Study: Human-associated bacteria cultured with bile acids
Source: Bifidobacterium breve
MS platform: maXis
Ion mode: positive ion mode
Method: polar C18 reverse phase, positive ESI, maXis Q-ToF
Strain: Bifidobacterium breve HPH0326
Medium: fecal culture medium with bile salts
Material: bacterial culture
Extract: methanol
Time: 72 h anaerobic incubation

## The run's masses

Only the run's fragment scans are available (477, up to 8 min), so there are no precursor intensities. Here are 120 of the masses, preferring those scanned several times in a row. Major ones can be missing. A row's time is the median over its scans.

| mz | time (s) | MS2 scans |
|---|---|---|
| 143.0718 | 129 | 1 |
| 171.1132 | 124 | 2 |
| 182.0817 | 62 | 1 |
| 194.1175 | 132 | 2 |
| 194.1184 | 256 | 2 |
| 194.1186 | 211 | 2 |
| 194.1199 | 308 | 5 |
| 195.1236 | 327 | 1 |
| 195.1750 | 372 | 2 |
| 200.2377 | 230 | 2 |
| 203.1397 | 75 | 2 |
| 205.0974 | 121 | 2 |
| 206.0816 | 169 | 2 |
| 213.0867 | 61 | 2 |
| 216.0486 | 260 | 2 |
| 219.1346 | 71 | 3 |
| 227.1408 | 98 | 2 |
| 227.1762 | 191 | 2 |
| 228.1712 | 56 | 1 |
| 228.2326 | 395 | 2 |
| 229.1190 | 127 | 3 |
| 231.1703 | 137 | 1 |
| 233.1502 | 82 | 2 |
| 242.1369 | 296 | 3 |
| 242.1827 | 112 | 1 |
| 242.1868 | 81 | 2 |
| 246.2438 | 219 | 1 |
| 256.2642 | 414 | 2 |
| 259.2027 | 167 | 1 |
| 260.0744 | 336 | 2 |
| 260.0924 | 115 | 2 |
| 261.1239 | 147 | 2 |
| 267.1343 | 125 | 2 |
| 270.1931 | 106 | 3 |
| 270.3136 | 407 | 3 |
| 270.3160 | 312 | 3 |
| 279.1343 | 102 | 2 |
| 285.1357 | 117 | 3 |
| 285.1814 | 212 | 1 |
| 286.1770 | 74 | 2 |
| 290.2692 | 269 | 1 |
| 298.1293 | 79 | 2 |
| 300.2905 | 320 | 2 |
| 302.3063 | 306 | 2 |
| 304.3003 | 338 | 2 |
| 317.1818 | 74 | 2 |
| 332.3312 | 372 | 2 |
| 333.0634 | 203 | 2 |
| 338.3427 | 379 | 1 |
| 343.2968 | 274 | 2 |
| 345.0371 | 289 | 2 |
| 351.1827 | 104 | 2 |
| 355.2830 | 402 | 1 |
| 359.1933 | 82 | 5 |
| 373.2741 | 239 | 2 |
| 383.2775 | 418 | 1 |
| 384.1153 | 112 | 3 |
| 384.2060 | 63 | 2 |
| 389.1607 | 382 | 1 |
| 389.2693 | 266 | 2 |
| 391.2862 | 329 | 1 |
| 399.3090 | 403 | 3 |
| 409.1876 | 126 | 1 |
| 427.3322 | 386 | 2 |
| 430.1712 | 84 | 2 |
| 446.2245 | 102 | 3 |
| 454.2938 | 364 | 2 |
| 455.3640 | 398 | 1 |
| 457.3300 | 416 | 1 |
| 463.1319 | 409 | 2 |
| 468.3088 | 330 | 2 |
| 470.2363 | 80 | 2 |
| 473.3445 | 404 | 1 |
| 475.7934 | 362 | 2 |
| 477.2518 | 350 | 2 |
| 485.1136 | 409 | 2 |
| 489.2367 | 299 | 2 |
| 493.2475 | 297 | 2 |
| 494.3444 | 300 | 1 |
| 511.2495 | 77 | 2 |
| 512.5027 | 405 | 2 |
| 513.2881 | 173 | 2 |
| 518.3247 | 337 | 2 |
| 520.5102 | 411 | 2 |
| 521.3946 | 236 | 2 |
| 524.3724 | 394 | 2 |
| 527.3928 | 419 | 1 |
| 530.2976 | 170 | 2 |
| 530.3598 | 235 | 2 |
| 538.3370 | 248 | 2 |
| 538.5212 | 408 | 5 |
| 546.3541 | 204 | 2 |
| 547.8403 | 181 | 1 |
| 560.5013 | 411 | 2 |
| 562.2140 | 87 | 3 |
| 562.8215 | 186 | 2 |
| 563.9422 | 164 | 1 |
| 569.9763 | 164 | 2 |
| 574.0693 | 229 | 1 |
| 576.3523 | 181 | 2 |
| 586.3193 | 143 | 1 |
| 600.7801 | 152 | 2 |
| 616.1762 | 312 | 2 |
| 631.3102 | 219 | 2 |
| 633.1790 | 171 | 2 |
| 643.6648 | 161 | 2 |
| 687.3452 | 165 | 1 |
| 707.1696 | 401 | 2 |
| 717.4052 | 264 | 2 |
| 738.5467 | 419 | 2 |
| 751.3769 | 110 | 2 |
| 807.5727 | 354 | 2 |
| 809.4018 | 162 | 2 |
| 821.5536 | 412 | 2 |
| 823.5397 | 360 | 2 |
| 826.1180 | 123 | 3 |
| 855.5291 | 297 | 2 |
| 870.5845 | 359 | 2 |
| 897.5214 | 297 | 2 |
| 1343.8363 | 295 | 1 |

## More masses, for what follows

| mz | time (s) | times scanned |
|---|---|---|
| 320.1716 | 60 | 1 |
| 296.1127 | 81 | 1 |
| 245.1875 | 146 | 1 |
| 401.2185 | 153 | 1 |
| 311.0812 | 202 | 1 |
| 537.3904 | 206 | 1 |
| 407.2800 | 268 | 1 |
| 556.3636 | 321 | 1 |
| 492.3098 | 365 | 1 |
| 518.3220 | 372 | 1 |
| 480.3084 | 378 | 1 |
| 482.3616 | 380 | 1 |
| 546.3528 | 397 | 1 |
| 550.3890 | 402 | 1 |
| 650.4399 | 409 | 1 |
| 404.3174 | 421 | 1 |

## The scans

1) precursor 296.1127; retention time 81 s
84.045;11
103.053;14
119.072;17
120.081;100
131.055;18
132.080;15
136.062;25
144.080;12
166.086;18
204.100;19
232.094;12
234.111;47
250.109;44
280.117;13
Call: [M+H]+ of C14H17NO6; a weak lead is 2-[[(1R)-1-carboxy-2-phenylethyl]amino]pentanedioic acid, O=C(O)CCC(NC(Cc1ccccc1)C(=O)O)C(=O)O or something close to it.
Candidates for C14H17NO6 [M+H]+, with the chance of each:
  2-[[(1R)-1-carboxy-2-phenylethyl]amino]pentanedioic acid, O=C(O)CCC(NC(Cc1ccccc1)C(=O)O)C(=O)O, p=28%
  none of these, p=72%
Assigned peaks:
  84.045 C4H6NO+
  119.072 C8H9N+•
  120.081 C8H10N+
  132.080 C9H10N+
  144.080 C10H10N+
  166.086 C9H12NO2+
  234.111 C13H16NO3+ (CH2O3 lost)

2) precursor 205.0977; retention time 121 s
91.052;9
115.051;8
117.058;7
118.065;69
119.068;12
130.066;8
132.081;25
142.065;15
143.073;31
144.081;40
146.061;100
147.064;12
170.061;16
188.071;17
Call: Putatively Tryptophan (C11H12N2O2, [M+H]+): NC(Cc1c[nH]c2ccccc12)C(=O)O. Class: Organoheterocyclic compounds > Indoles and derivatives.
Assigned peaks:
  115.051 C4H7N2O2+ (C7H6 lost)
  118.065 C8H8N+ from *c1c[nH]c2ccccc12
  132.081 C9H10N+ from *Cc1c[nH]c2ccccc12
  142.065 C10H8N+ (CH5NO2 lost)
  143.073 C10H9N+•
  144.081 C10H10N+ (CH3NO2 lost)
  146.061 C9H8NO+ (C2H5NO lost)
  188.071 C11H10NO2+ (NH3 lost)

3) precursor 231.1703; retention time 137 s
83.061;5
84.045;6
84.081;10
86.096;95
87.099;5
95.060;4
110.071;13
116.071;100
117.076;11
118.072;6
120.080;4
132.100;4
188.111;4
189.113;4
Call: [M+H]+ of C11H22N2O3; a weak lead is H-Ile-Val-OH, CCC(C)C(N)C(=O)NC(C(=O)O)C(C)C or something close to it. Class: Carboxylic acids and derivatives. This scan alone may not settle the call.
Candidates for C11H22N2O3 [M+H]+, with the chance of each:
  H-Ile-Val-OH, CCC(C)C(N)C(=O)NC(C(=O)O)C(C)C, p=10%
  Leucylvaline, CC(C)CC(N)C(=O)NC(C(=O)O)C(C)C, p=8%
  none of these, p=82%
Assigned peaks:
  83.061 C4H7N2+
  84.081 C5H10N+
  86.096 C5H12N+
  95.060 C5H7N2+
  116.071 C5H10NO2+

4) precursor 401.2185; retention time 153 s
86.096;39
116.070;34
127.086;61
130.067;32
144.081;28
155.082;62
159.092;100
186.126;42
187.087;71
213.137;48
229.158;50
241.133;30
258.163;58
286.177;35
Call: [M+H]+ of C21H28N4O4; a weak lead is CC(C)C(NC(=O)C(N)Cc1c[nH]c2ccccc12)C(=O)N1CCCC1C(=O)O or something close to it. Class: Carboxylic acids and derivatives.
Candidates for C21H28N4O4 [M+H]+, with the chance of each:
  CC(C)C(NC(=O)C(N)Cc1c[nH]c2ccccc12)C(=O)N1CCCC1C(=O)O, p=31%
  none of these, p=69%
Assigned peaks:
  86.096 C5H12N+
  116.070 C5H10NO2+
  127.086 C6H11N2O+
  144.081 C10H10N+
  155.082 C7H11N2O2+
  159.092 C10H11N2+
  187.087 C11H11N2O+
  229.158 C16H21O+
  241.133 C15H17N2O+
  286.177 C13H24N3O4+

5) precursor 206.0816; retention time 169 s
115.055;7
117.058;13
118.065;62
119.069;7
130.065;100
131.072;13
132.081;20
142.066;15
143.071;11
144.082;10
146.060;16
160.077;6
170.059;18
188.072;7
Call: [M+H]+ of Indolelactic acid (C11H11NO3); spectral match. O=C(O)C(O)Cc1c[nH]c2ccccc12. Class: Organoheterocyclic compounds > Indoles and derivatives.
Assigned peaks:
  115.055 C9H7+ (C2H5NO3 lost)
  117.058 C8H7N+•
  118.065 C8H8N+ from *c1c[nH]c2ccccc12
  130.065 C9H8N+ indolylmethyl (quinolinium)
  131.072 C9H9N+•
  132.081 C9H10N+ from *Cc1c[nH]c2ccccc12
  142.066 C10H8N+ (CH2O2 + H2O lost)
  144.082 C10H10N+ (CH2O3 lost)
  146.060 C9H8NO+ (C2H4O2 lost)
  170.059 C11H8NO+ (2 H2O lost)

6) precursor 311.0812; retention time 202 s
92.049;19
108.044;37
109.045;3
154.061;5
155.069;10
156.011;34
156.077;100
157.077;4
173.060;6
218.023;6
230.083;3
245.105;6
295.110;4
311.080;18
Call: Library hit: Sulfadimethoxine; C12H14N4O4S; [M+H]+; COc1cc(NS(=O)(=O)c2ccc(N)cc2)nc(OC)n1. The isomer Sulfadoxine (COc1ncnc(NS(=O)(=O)c2ccc(N)cc2)c1OC) fits about as well. Belongs to Benzene and substituted derivatives.
Assigned peaks:
  92.049 C6H6N+
  108.044 C6H6NO+
  154.061 C6H8N3O2+
  156.011 C6H6NO2S+
  156.077 C6H10N3O2+
  218.023 C6H8N3O4S+ (C6H7N lost)
  311.080 C12H15N4O4S+ (precursor)

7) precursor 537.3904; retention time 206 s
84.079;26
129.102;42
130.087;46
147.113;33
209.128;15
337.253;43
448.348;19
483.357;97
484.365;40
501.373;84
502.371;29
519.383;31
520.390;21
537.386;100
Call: [M+H]+ of C30H52N2O6; a weak lead is Lys-CA, CC(CCC(=O)NC(CCCCN)C(=O)O)C1CCC2C3C(O)CC4CC(O)CCC4(C)C3CC(O)C12C or something close to it.

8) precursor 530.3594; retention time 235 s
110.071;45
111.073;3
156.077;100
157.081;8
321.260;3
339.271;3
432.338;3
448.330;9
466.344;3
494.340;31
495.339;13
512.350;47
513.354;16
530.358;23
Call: C30H47N3O5, seen as [M+H]+. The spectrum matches His-DCA, CC(CCC(=O)NC(Cc1c[nH]cn1)C(=O)O)C1CCC2C3CCC4CC(O)CCC4(C)C3CC(O)C12C (MSI level 2). The spectrum does not separate it from His-CDCA (CC(CCC(=O)NC(Cc1c[nH]cn1)C(=O)O)C1CCC2C3C(O)CC4CC(O)CCC4(C)C3CCC12C).
Assigned peaks:
  110.071 C5H8N3+
  156.077 C6H10N3O2+
  432.338 C29H42N3+
  466.344 C29H44N3O2+ (CH2O2 + H2O lost)
  512.350 C30H46N3O4+ (H2O lost)
  530.358 C30H48N3O5+ (precursor)

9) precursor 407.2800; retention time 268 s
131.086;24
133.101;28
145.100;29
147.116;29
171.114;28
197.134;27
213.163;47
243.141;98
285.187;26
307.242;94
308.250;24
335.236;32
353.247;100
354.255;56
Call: Likely 3-alpha-7-beta-12-keto, CC(CCC(=O)O)C1CCC2C3C(O)CC4CC(O)CCC4(C)C3CC(=O)C12C (C24H38O5, [M+H]+).

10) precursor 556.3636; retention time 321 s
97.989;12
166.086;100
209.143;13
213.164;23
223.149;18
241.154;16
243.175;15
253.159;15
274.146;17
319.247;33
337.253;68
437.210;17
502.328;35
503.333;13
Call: Likely Phe-CA, CC(CCC(=O)NC(Cc1ccccc1)C(=O)O)C1CCC2C3C(O)CC4CC(O)CCC4(C)C3CC(O)C12C or a close isomer (C33H49NO6, [M+H]+). Class: Steroids and steroid derivatives.
Candidates for C33H49NO6 [M+H]+, with the chance of each:
  Phe-CA, CC(CCC(=O)NC(Cc1ccccc1)C(=O)O)C1CCC2C3C(O)CC4CC(O)CCC4(C)C3CC(O)C12C, p=38%
  COC(=O)C(NC(=O)CCC(C)C1CCC2C3C(O)CC4CC(O)CCC4(C)C3CC(O)C12C)c1ccccc1, p=6%
  CCOC(=O)c1cccc(NC(=O)CCC(C)C2CCC3C4C(O)CC5CC(O)CCC5(C)C4CC(O)C23C)c1, p=4%
  none of these, p=52%
Assigned peaks:
  166.086 C9H12NO2+
  213.164 C16H21+
  223.149 C17H19+
  253.159 C18H21O+
  319.247 C17H35O5+
  337.253 C24H33O+
  502.328 C30H46O6+•

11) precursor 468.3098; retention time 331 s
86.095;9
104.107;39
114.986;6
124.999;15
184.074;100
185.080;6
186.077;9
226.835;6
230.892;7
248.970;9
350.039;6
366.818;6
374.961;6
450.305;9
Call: lysophosphatidylcholine; LPC 14:0; C22H46NO7P; [M+H]+.
Assigned peaks:
  104.107 C5H14NO+
  124.999 C2H6O4P+

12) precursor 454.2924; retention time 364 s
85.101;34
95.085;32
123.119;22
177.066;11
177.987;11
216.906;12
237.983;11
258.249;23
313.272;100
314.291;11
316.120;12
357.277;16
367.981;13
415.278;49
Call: lysophosphatidylethanolamine; LPE 16:0; C21H44NO7P; [M+H]+.
Assigned peaks:
  85.101 C6H13+
  95.085 C7H11+
  313.272 C19H37O3+

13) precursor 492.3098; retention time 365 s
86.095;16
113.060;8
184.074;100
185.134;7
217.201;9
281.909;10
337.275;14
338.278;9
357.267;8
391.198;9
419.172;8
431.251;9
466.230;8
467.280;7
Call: Lipid: LPC 16:2 (C24H46NO7P, [M+H]+).
Assigned peaks:
  86.095 C5H12N+
  113.060 C6H9O2+
  184.074 C5H15NO4P+
  337.275 C21H37O3+

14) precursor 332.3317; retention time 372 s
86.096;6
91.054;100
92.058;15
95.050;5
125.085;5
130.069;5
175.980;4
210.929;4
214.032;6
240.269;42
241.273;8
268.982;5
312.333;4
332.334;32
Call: Likely Benzyl-dimethyl-tetradecylammonium, CCCCCCCCCCCCCC[N+](C)(C)Cc1ccccc1 or a close isomer (C23H42N, [M]+). Class: Benzene and substituted derivatives. This scan alone may not settle the call.
Candidates for C23H42N [M]+, with the chance of each:
  Benzyl-dimethyl-tetradecylammonium, CCCCCCCCCCCCCC[N+](C)(C)Cc1ccccc1, p=35%
  benzyl-dodecyl-methyl-propylazanium, CCCCCCCCCCCC[N+](C)(CCC)Cc1ccccc1, p=3%
  none of these, p=62%
Assigned peaks:
  86.096 C5H12N+
  91.054 C7H7+
  240.269 C16H34N+ (C7H8 lost)
  332.334 C23H42N+ (precursor)

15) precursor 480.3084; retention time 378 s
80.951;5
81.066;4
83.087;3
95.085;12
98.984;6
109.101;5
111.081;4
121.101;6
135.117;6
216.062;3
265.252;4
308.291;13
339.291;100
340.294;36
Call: lysophosphatidylethanolamine; LPE 18:1; C23H46NO7P; [M+H]+.
Assigned peaks:
  95.085 C7H11+
  98.984 H4O4P+
  109.101 C8H13+
  121.101 C9H13+
  135.117 C10H15+
  339.291 C21H39O3+

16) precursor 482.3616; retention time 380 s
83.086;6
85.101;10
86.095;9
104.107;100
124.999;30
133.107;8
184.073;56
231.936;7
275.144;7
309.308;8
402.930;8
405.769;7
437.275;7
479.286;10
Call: Likely the lipid LPC O-16:0 (C24H52NO6P, [M+H]+). This scan alone may not settle the call.
Assigned peaks:
  83.086 C6H11+
  85.101 C6H13+
  86.095 C5H12N+
  104.107 C5H14NO+
  124.999 C2H6O4P+
  184.073 C5H15NO4P+

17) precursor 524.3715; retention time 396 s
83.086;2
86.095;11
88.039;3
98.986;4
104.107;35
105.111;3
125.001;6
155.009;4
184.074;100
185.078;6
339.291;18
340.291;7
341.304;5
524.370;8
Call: Lipid: LPC 18:0 (C26H54NO7P, [M+H]+).
Assigned peaks:
  86.095 C5H12N+
  104.107 C5H14NO+
  184.074 C5H15NO4P+
  339.291 C24H37N+•
  341.304 C21H41O3+
  524.370 C26H55NO7P+ (precursor)

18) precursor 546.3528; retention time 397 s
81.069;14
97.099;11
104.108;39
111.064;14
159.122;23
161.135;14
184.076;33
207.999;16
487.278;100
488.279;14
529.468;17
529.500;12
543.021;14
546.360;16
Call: Elutes with scan 17, and together they fit one molecule, C26H54NO7P, as [M+H]+ there and [M+Na]+ here. Likely the lipid LPC 18:0 or its isomer PC O-18:0 (C26H54NO7P, [M+Na]+).

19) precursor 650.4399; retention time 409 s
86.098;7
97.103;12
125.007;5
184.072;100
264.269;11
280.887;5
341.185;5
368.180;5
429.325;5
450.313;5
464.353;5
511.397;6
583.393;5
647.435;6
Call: Likely the lipid PC 25:1;O (C33H64NO9P, [M+H]+).
Assigned peaks:
  184.072 C5H15NO4P+
  264.269 C18H34N+
  511.397 C30H55O6+

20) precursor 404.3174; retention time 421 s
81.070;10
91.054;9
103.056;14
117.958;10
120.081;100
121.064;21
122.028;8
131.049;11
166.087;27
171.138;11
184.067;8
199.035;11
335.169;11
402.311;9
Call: [M+H]+ of C25H41NO3; a weak lead is Phe-C16:0, CCCCCCCCCCCCCCCC(=O)NC(Cc1ccccc1)C(=O)O or something close to it. Class: Carboxylic acids and derivatives.
Candidates for C25H41NO3 [M+H]+, with the chance of each:
  Phe-C16:0, CCCCCCCCCCCCCCCC(=O)NC(Cc1ccccc1)C(=O)O, p=34%
  PABA-C18:0, CCCCCCCCCCCCCCCCCC(=O)Nc1ccc(C(=O)O)cc1, p=4%
  none of these, p=62%
Assigned peaks:
  81.070 C6H9+
  91.054 C7H7+
  120.081 C8H10N+
  131.049 C9H7O+
  171.138 C10H19O2+

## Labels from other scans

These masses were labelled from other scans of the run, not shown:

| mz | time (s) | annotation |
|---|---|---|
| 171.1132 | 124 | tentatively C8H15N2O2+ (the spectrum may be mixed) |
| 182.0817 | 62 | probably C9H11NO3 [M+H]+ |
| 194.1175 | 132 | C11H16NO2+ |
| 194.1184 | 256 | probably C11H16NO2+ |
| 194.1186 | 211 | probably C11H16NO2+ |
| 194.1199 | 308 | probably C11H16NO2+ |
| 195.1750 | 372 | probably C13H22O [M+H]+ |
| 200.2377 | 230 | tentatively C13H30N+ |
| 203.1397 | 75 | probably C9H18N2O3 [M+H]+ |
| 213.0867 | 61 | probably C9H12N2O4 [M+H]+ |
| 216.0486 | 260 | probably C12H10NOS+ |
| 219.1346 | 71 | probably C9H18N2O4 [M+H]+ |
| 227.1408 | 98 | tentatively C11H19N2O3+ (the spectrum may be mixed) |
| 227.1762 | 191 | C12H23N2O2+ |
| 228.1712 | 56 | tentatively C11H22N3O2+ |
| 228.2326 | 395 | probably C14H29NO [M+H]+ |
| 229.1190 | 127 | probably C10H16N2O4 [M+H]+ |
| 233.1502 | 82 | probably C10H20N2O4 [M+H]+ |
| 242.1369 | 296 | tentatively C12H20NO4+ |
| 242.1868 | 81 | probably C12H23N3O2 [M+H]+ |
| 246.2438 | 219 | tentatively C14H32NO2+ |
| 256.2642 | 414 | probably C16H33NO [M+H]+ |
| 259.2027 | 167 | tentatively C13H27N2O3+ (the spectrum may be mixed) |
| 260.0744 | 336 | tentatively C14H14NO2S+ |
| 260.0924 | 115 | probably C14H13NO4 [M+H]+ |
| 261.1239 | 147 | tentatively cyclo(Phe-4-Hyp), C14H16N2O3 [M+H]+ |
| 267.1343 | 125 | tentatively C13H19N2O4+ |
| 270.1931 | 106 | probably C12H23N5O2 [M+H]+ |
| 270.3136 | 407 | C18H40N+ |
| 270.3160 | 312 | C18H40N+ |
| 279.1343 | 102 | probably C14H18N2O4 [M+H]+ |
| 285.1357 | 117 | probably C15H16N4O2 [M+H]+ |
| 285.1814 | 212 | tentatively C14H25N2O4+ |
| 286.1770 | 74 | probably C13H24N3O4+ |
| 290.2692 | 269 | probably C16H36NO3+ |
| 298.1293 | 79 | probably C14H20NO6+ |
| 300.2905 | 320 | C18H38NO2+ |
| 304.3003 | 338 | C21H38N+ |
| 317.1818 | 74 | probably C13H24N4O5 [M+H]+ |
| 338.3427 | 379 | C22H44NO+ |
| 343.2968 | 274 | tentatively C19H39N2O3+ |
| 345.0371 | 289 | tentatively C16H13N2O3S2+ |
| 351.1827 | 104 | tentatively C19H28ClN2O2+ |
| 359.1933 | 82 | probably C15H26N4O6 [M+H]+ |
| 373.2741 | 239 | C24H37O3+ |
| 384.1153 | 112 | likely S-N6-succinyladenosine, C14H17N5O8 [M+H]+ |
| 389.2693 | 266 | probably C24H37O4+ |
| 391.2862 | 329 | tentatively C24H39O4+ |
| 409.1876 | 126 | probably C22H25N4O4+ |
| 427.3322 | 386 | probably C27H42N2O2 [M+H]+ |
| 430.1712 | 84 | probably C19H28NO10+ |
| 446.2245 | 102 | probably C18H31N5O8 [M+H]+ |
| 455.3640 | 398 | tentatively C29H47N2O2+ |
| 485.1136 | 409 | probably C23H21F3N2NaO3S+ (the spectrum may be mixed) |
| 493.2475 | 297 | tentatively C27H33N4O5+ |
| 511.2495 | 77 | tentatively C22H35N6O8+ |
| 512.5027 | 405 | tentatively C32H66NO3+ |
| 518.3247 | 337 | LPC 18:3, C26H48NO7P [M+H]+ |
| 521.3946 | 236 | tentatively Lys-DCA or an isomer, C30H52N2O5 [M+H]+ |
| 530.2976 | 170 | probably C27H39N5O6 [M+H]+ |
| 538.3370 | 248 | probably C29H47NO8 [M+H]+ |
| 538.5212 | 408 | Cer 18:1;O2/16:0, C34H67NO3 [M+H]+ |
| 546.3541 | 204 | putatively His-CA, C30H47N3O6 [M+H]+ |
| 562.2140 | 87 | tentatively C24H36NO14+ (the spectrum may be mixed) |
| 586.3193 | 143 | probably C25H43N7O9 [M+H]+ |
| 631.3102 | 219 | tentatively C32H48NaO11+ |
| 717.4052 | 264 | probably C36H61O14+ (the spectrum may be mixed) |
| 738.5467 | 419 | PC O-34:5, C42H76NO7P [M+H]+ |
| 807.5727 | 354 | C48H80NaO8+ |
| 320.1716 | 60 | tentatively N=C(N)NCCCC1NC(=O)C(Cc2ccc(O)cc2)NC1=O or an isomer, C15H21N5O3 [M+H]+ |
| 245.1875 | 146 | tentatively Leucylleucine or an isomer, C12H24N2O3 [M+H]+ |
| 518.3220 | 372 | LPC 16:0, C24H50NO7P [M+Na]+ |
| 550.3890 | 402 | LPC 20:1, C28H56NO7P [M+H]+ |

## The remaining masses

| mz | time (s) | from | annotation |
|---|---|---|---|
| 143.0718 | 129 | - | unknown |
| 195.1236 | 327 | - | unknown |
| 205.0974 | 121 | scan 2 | putatively Tryptophan, C11H12N2O2 [M+H]+ |
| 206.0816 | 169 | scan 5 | putatively Indolelactic acid, C11H11NO3 [M+H]+ |
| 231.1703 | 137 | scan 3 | tentatively H-Ile-Val-OH or an isomer, C11H22N2O3 [M+H]+ |
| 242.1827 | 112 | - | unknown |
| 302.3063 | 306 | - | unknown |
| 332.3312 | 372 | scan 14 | likely Benzyl-dimethyl-tetradecylammonium or an isomer, C23H42N [M]+, usually a lab contaminant |
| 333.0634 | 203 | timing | probably [M+Na]+ of the molecule that gives 311.0812 (putatively Sulfadimethoxine or an isomer), often an added standard |
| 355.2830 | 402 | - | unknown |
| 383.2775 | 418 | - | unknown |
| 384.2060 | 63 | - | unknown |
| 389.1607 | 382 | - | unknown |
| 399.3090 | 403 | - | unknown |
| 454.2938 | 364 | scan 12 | LPE 16:0, C21H44NO7P [M+H]+ |
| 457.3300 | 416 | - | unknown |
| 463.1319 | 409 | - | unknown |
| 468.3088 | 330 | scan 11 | LPC 14:0, C22H46NO7P [M+H]+ |
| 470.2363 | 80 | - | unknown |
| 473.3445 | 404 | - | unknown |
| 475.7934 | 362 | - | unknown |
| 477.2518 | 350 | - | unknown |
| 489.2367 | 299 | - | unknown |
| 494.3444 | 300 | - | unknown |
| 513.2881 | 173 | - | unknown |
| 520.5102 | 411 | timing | probably [M+H-H2O]+ of the molecule that gives 538.5212 (Cer 18:1;O2/16:0) |
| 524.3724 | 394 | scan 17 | LPC 18:0, C26H54NO7P [M+H]+ |
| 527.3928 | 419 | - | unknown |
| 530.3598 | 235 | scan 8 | putatively His-DCA or an isomer, C30H47N3O5 [M+H]+ |
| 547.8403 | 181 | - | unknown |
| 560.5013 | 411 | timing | probably [M+Na]+ of the molecule that gives 538.5212 (Cer 18:1;O2/16:0) |
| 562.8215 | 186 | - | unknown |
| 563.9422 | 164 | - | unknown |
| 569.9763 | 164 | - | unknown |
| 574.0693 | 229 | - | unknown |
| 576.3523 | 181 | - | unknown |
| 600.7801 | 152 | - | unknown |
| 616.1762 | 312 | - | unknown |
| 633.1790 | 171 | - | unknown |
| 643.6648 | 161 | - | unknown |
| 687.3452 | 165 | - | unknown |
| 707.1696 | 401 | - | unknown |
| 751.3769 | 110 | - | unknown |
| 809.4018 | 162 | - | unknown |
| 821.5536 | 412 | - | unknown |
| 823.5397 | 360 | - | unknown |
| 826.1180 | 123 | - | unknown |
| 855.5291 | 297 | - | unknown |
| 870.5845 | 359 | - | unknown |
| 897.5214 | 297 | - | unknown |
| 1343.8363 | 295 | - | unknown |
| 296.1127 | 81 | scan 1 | tentatively 2-[[(1R)-1-carboxy-2-phenylethyl]amino]pentanedioic acid or an isomer, C14H17NO6 [M+H]+ |
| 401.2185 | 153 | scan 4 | tentatively CC(C)C(NC(=O)C(N)Cc1c[nH]c2ccccc12)C(=O)N1CCCC1C(=O)O or an isomer, C21H28N4O4 [M+H]+ |
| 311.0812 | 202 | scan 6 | putatively Sulfadimethoxine or an isomer, C12H14N4O4S [M+H]+, often an added standard |
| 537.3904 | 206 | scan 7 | tentatively Lys-CA or an isomer, C30H52N2O6 [M+H]+ |
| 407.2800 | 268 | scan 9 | likely 3-alpha-7-beta-12-keto, C24H38O5 [M+H]+ |
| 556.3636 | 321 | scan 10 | likely Phe-CA or an isomer, C33H49NO6 [M+H]+ |
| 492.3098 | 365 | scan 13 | LPC 16:2, C24H46NO7P [M+H]+ |
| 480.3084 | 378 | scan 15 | LPE 18:1, C23H46NO7P [M+H]+ |
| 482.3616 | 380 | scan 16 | likely LPC O-16:0, C24H52NO6P [M+H]+ |
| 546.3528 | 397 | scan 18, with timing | probably [M+Na]+ of the molecule that gives 524.3724 (LPC 18:0) |
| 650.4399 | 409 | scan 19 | likely PC 25:1;O, C33H64NO9P [M+H]+ |
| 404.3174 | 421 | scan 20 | tentatively Phe-C16:0 or an isomer, C25H41NO3 [M+H]+ |

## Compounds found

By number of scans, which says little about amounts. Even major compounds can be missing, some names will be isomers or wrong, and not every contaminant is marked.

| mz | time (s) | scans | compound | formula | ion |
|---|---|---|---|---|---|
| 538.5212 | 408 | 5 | Cer 18:1;O2/16:0 | C34H67NO3 | [M+H]+ |
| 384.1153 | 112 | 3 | likely S-N6-succinyladenosine | C14H17N5O8 | [M+H]+ |
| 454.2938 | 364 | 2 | LPE 16:0 | C21H44NO7P | [M+H]+ |
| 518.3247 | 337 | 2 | LPC 18:3 | C26H48NO7P | [M+H]+ |
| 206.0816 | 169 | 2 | putatively Indolelactic acid | C11H11NO3 | [M+H]+ |
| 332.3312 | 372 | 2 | likely Benzyl-dimethyl-tetradecylammonium or an isomer, usually a lab contaminant | C23H42N | [M]+ |
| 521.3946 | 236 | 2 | tentatively Lys-DCA or an isomer | C30H52N2O5 | [M+H]+ |
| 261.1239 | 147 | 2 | tentatively cyclo(Phe-4-Hyp) | C14H16N2O3 | [M+H]+ |
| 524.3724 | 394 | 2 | LPC 18:0 | C26H54NO7P | [M+H]+ |
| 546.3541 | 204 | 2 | putatively His-CA | C30H47N3O6 | [M+H]+ |
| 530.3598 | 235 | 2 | putatively His-DCA or an isomer | C30H47N3O5 | [M+H]+ |
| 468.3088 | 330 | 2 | LPC 14:0 | C22H46NO7P | [M+H]+ |
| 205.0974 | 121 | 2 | putatively Tryptophan | C11H12N2O2 | [M+H]+ |
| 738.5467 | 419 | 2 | PC O-34:5 | C42H76NO7P | [M+H]+ |
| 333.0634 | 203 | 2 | putatively Sulfadimethoxine or an isomer, often an added standard | C12H14N4O4S | probably [M+Na]+ |
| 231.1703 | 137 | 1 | tentatively H-Ile-Val-OH or an isomer | C11H22N2O3 | [M+H]+ |
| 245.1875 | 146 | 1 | tentatively Leucylleucine or an isomer | C12H24N2O3 | [M+H]+ |
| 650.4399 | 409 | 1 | likely PC 25:1;O | C33H64NO9P | [M+H]+ |
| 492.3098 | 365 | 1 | LPC 16:2 | C24H46NO7P | [M+H]+ |
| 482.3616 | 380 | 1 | likely LPC O-16:0 | C24H52NO6P | [M+H]+ |
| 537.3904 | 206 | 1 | tentatively Lys-CA or an isomer | C30H52N2O6 | [M+H]+ |
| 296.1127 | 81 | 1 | tentatively 2-[[(1R)-1-carboxy-2-phenylethyl]amino]pentanedioic acid or an isomer | C14H17NO6 | [M+H]+ |
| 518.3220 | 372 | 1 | LPC 16:0 | C24H50NO7P | [M+Na]+ |
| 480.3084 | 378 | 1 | LPE 18:1 | C23H46NO7P | [M+H]+ |
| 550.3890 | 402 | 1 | LPC 20:1 | C28H56NO7P | [M+H]+ |
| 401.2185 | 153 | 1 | tentatively CC(C)C(NC(=O)C(N)Cc1c[nH]c2ccccc12)C(=O)N1CCCC1C(=O)O or an isomer | C21H28N4O4 | [M+H]+ |
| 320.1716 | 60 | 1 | tentatively N=C(N)NCCCC1NC(=O)C(Cc2ccc(O)cc2)NC1=O or an isomer | C15H21N5O3 | [M+H]+ |
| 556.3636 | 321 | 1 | likely Phe-CA or an isomer | C33H49NO6 | [M+H]+ |
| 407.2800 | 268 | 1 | likely 3-alpha-7-beta-12-keto | C24H38O5 | [M+H]+ |
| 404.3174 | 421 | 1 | tentatively Phe-C16:0 or an isomer | C25H41NO3 | [M+H]+ |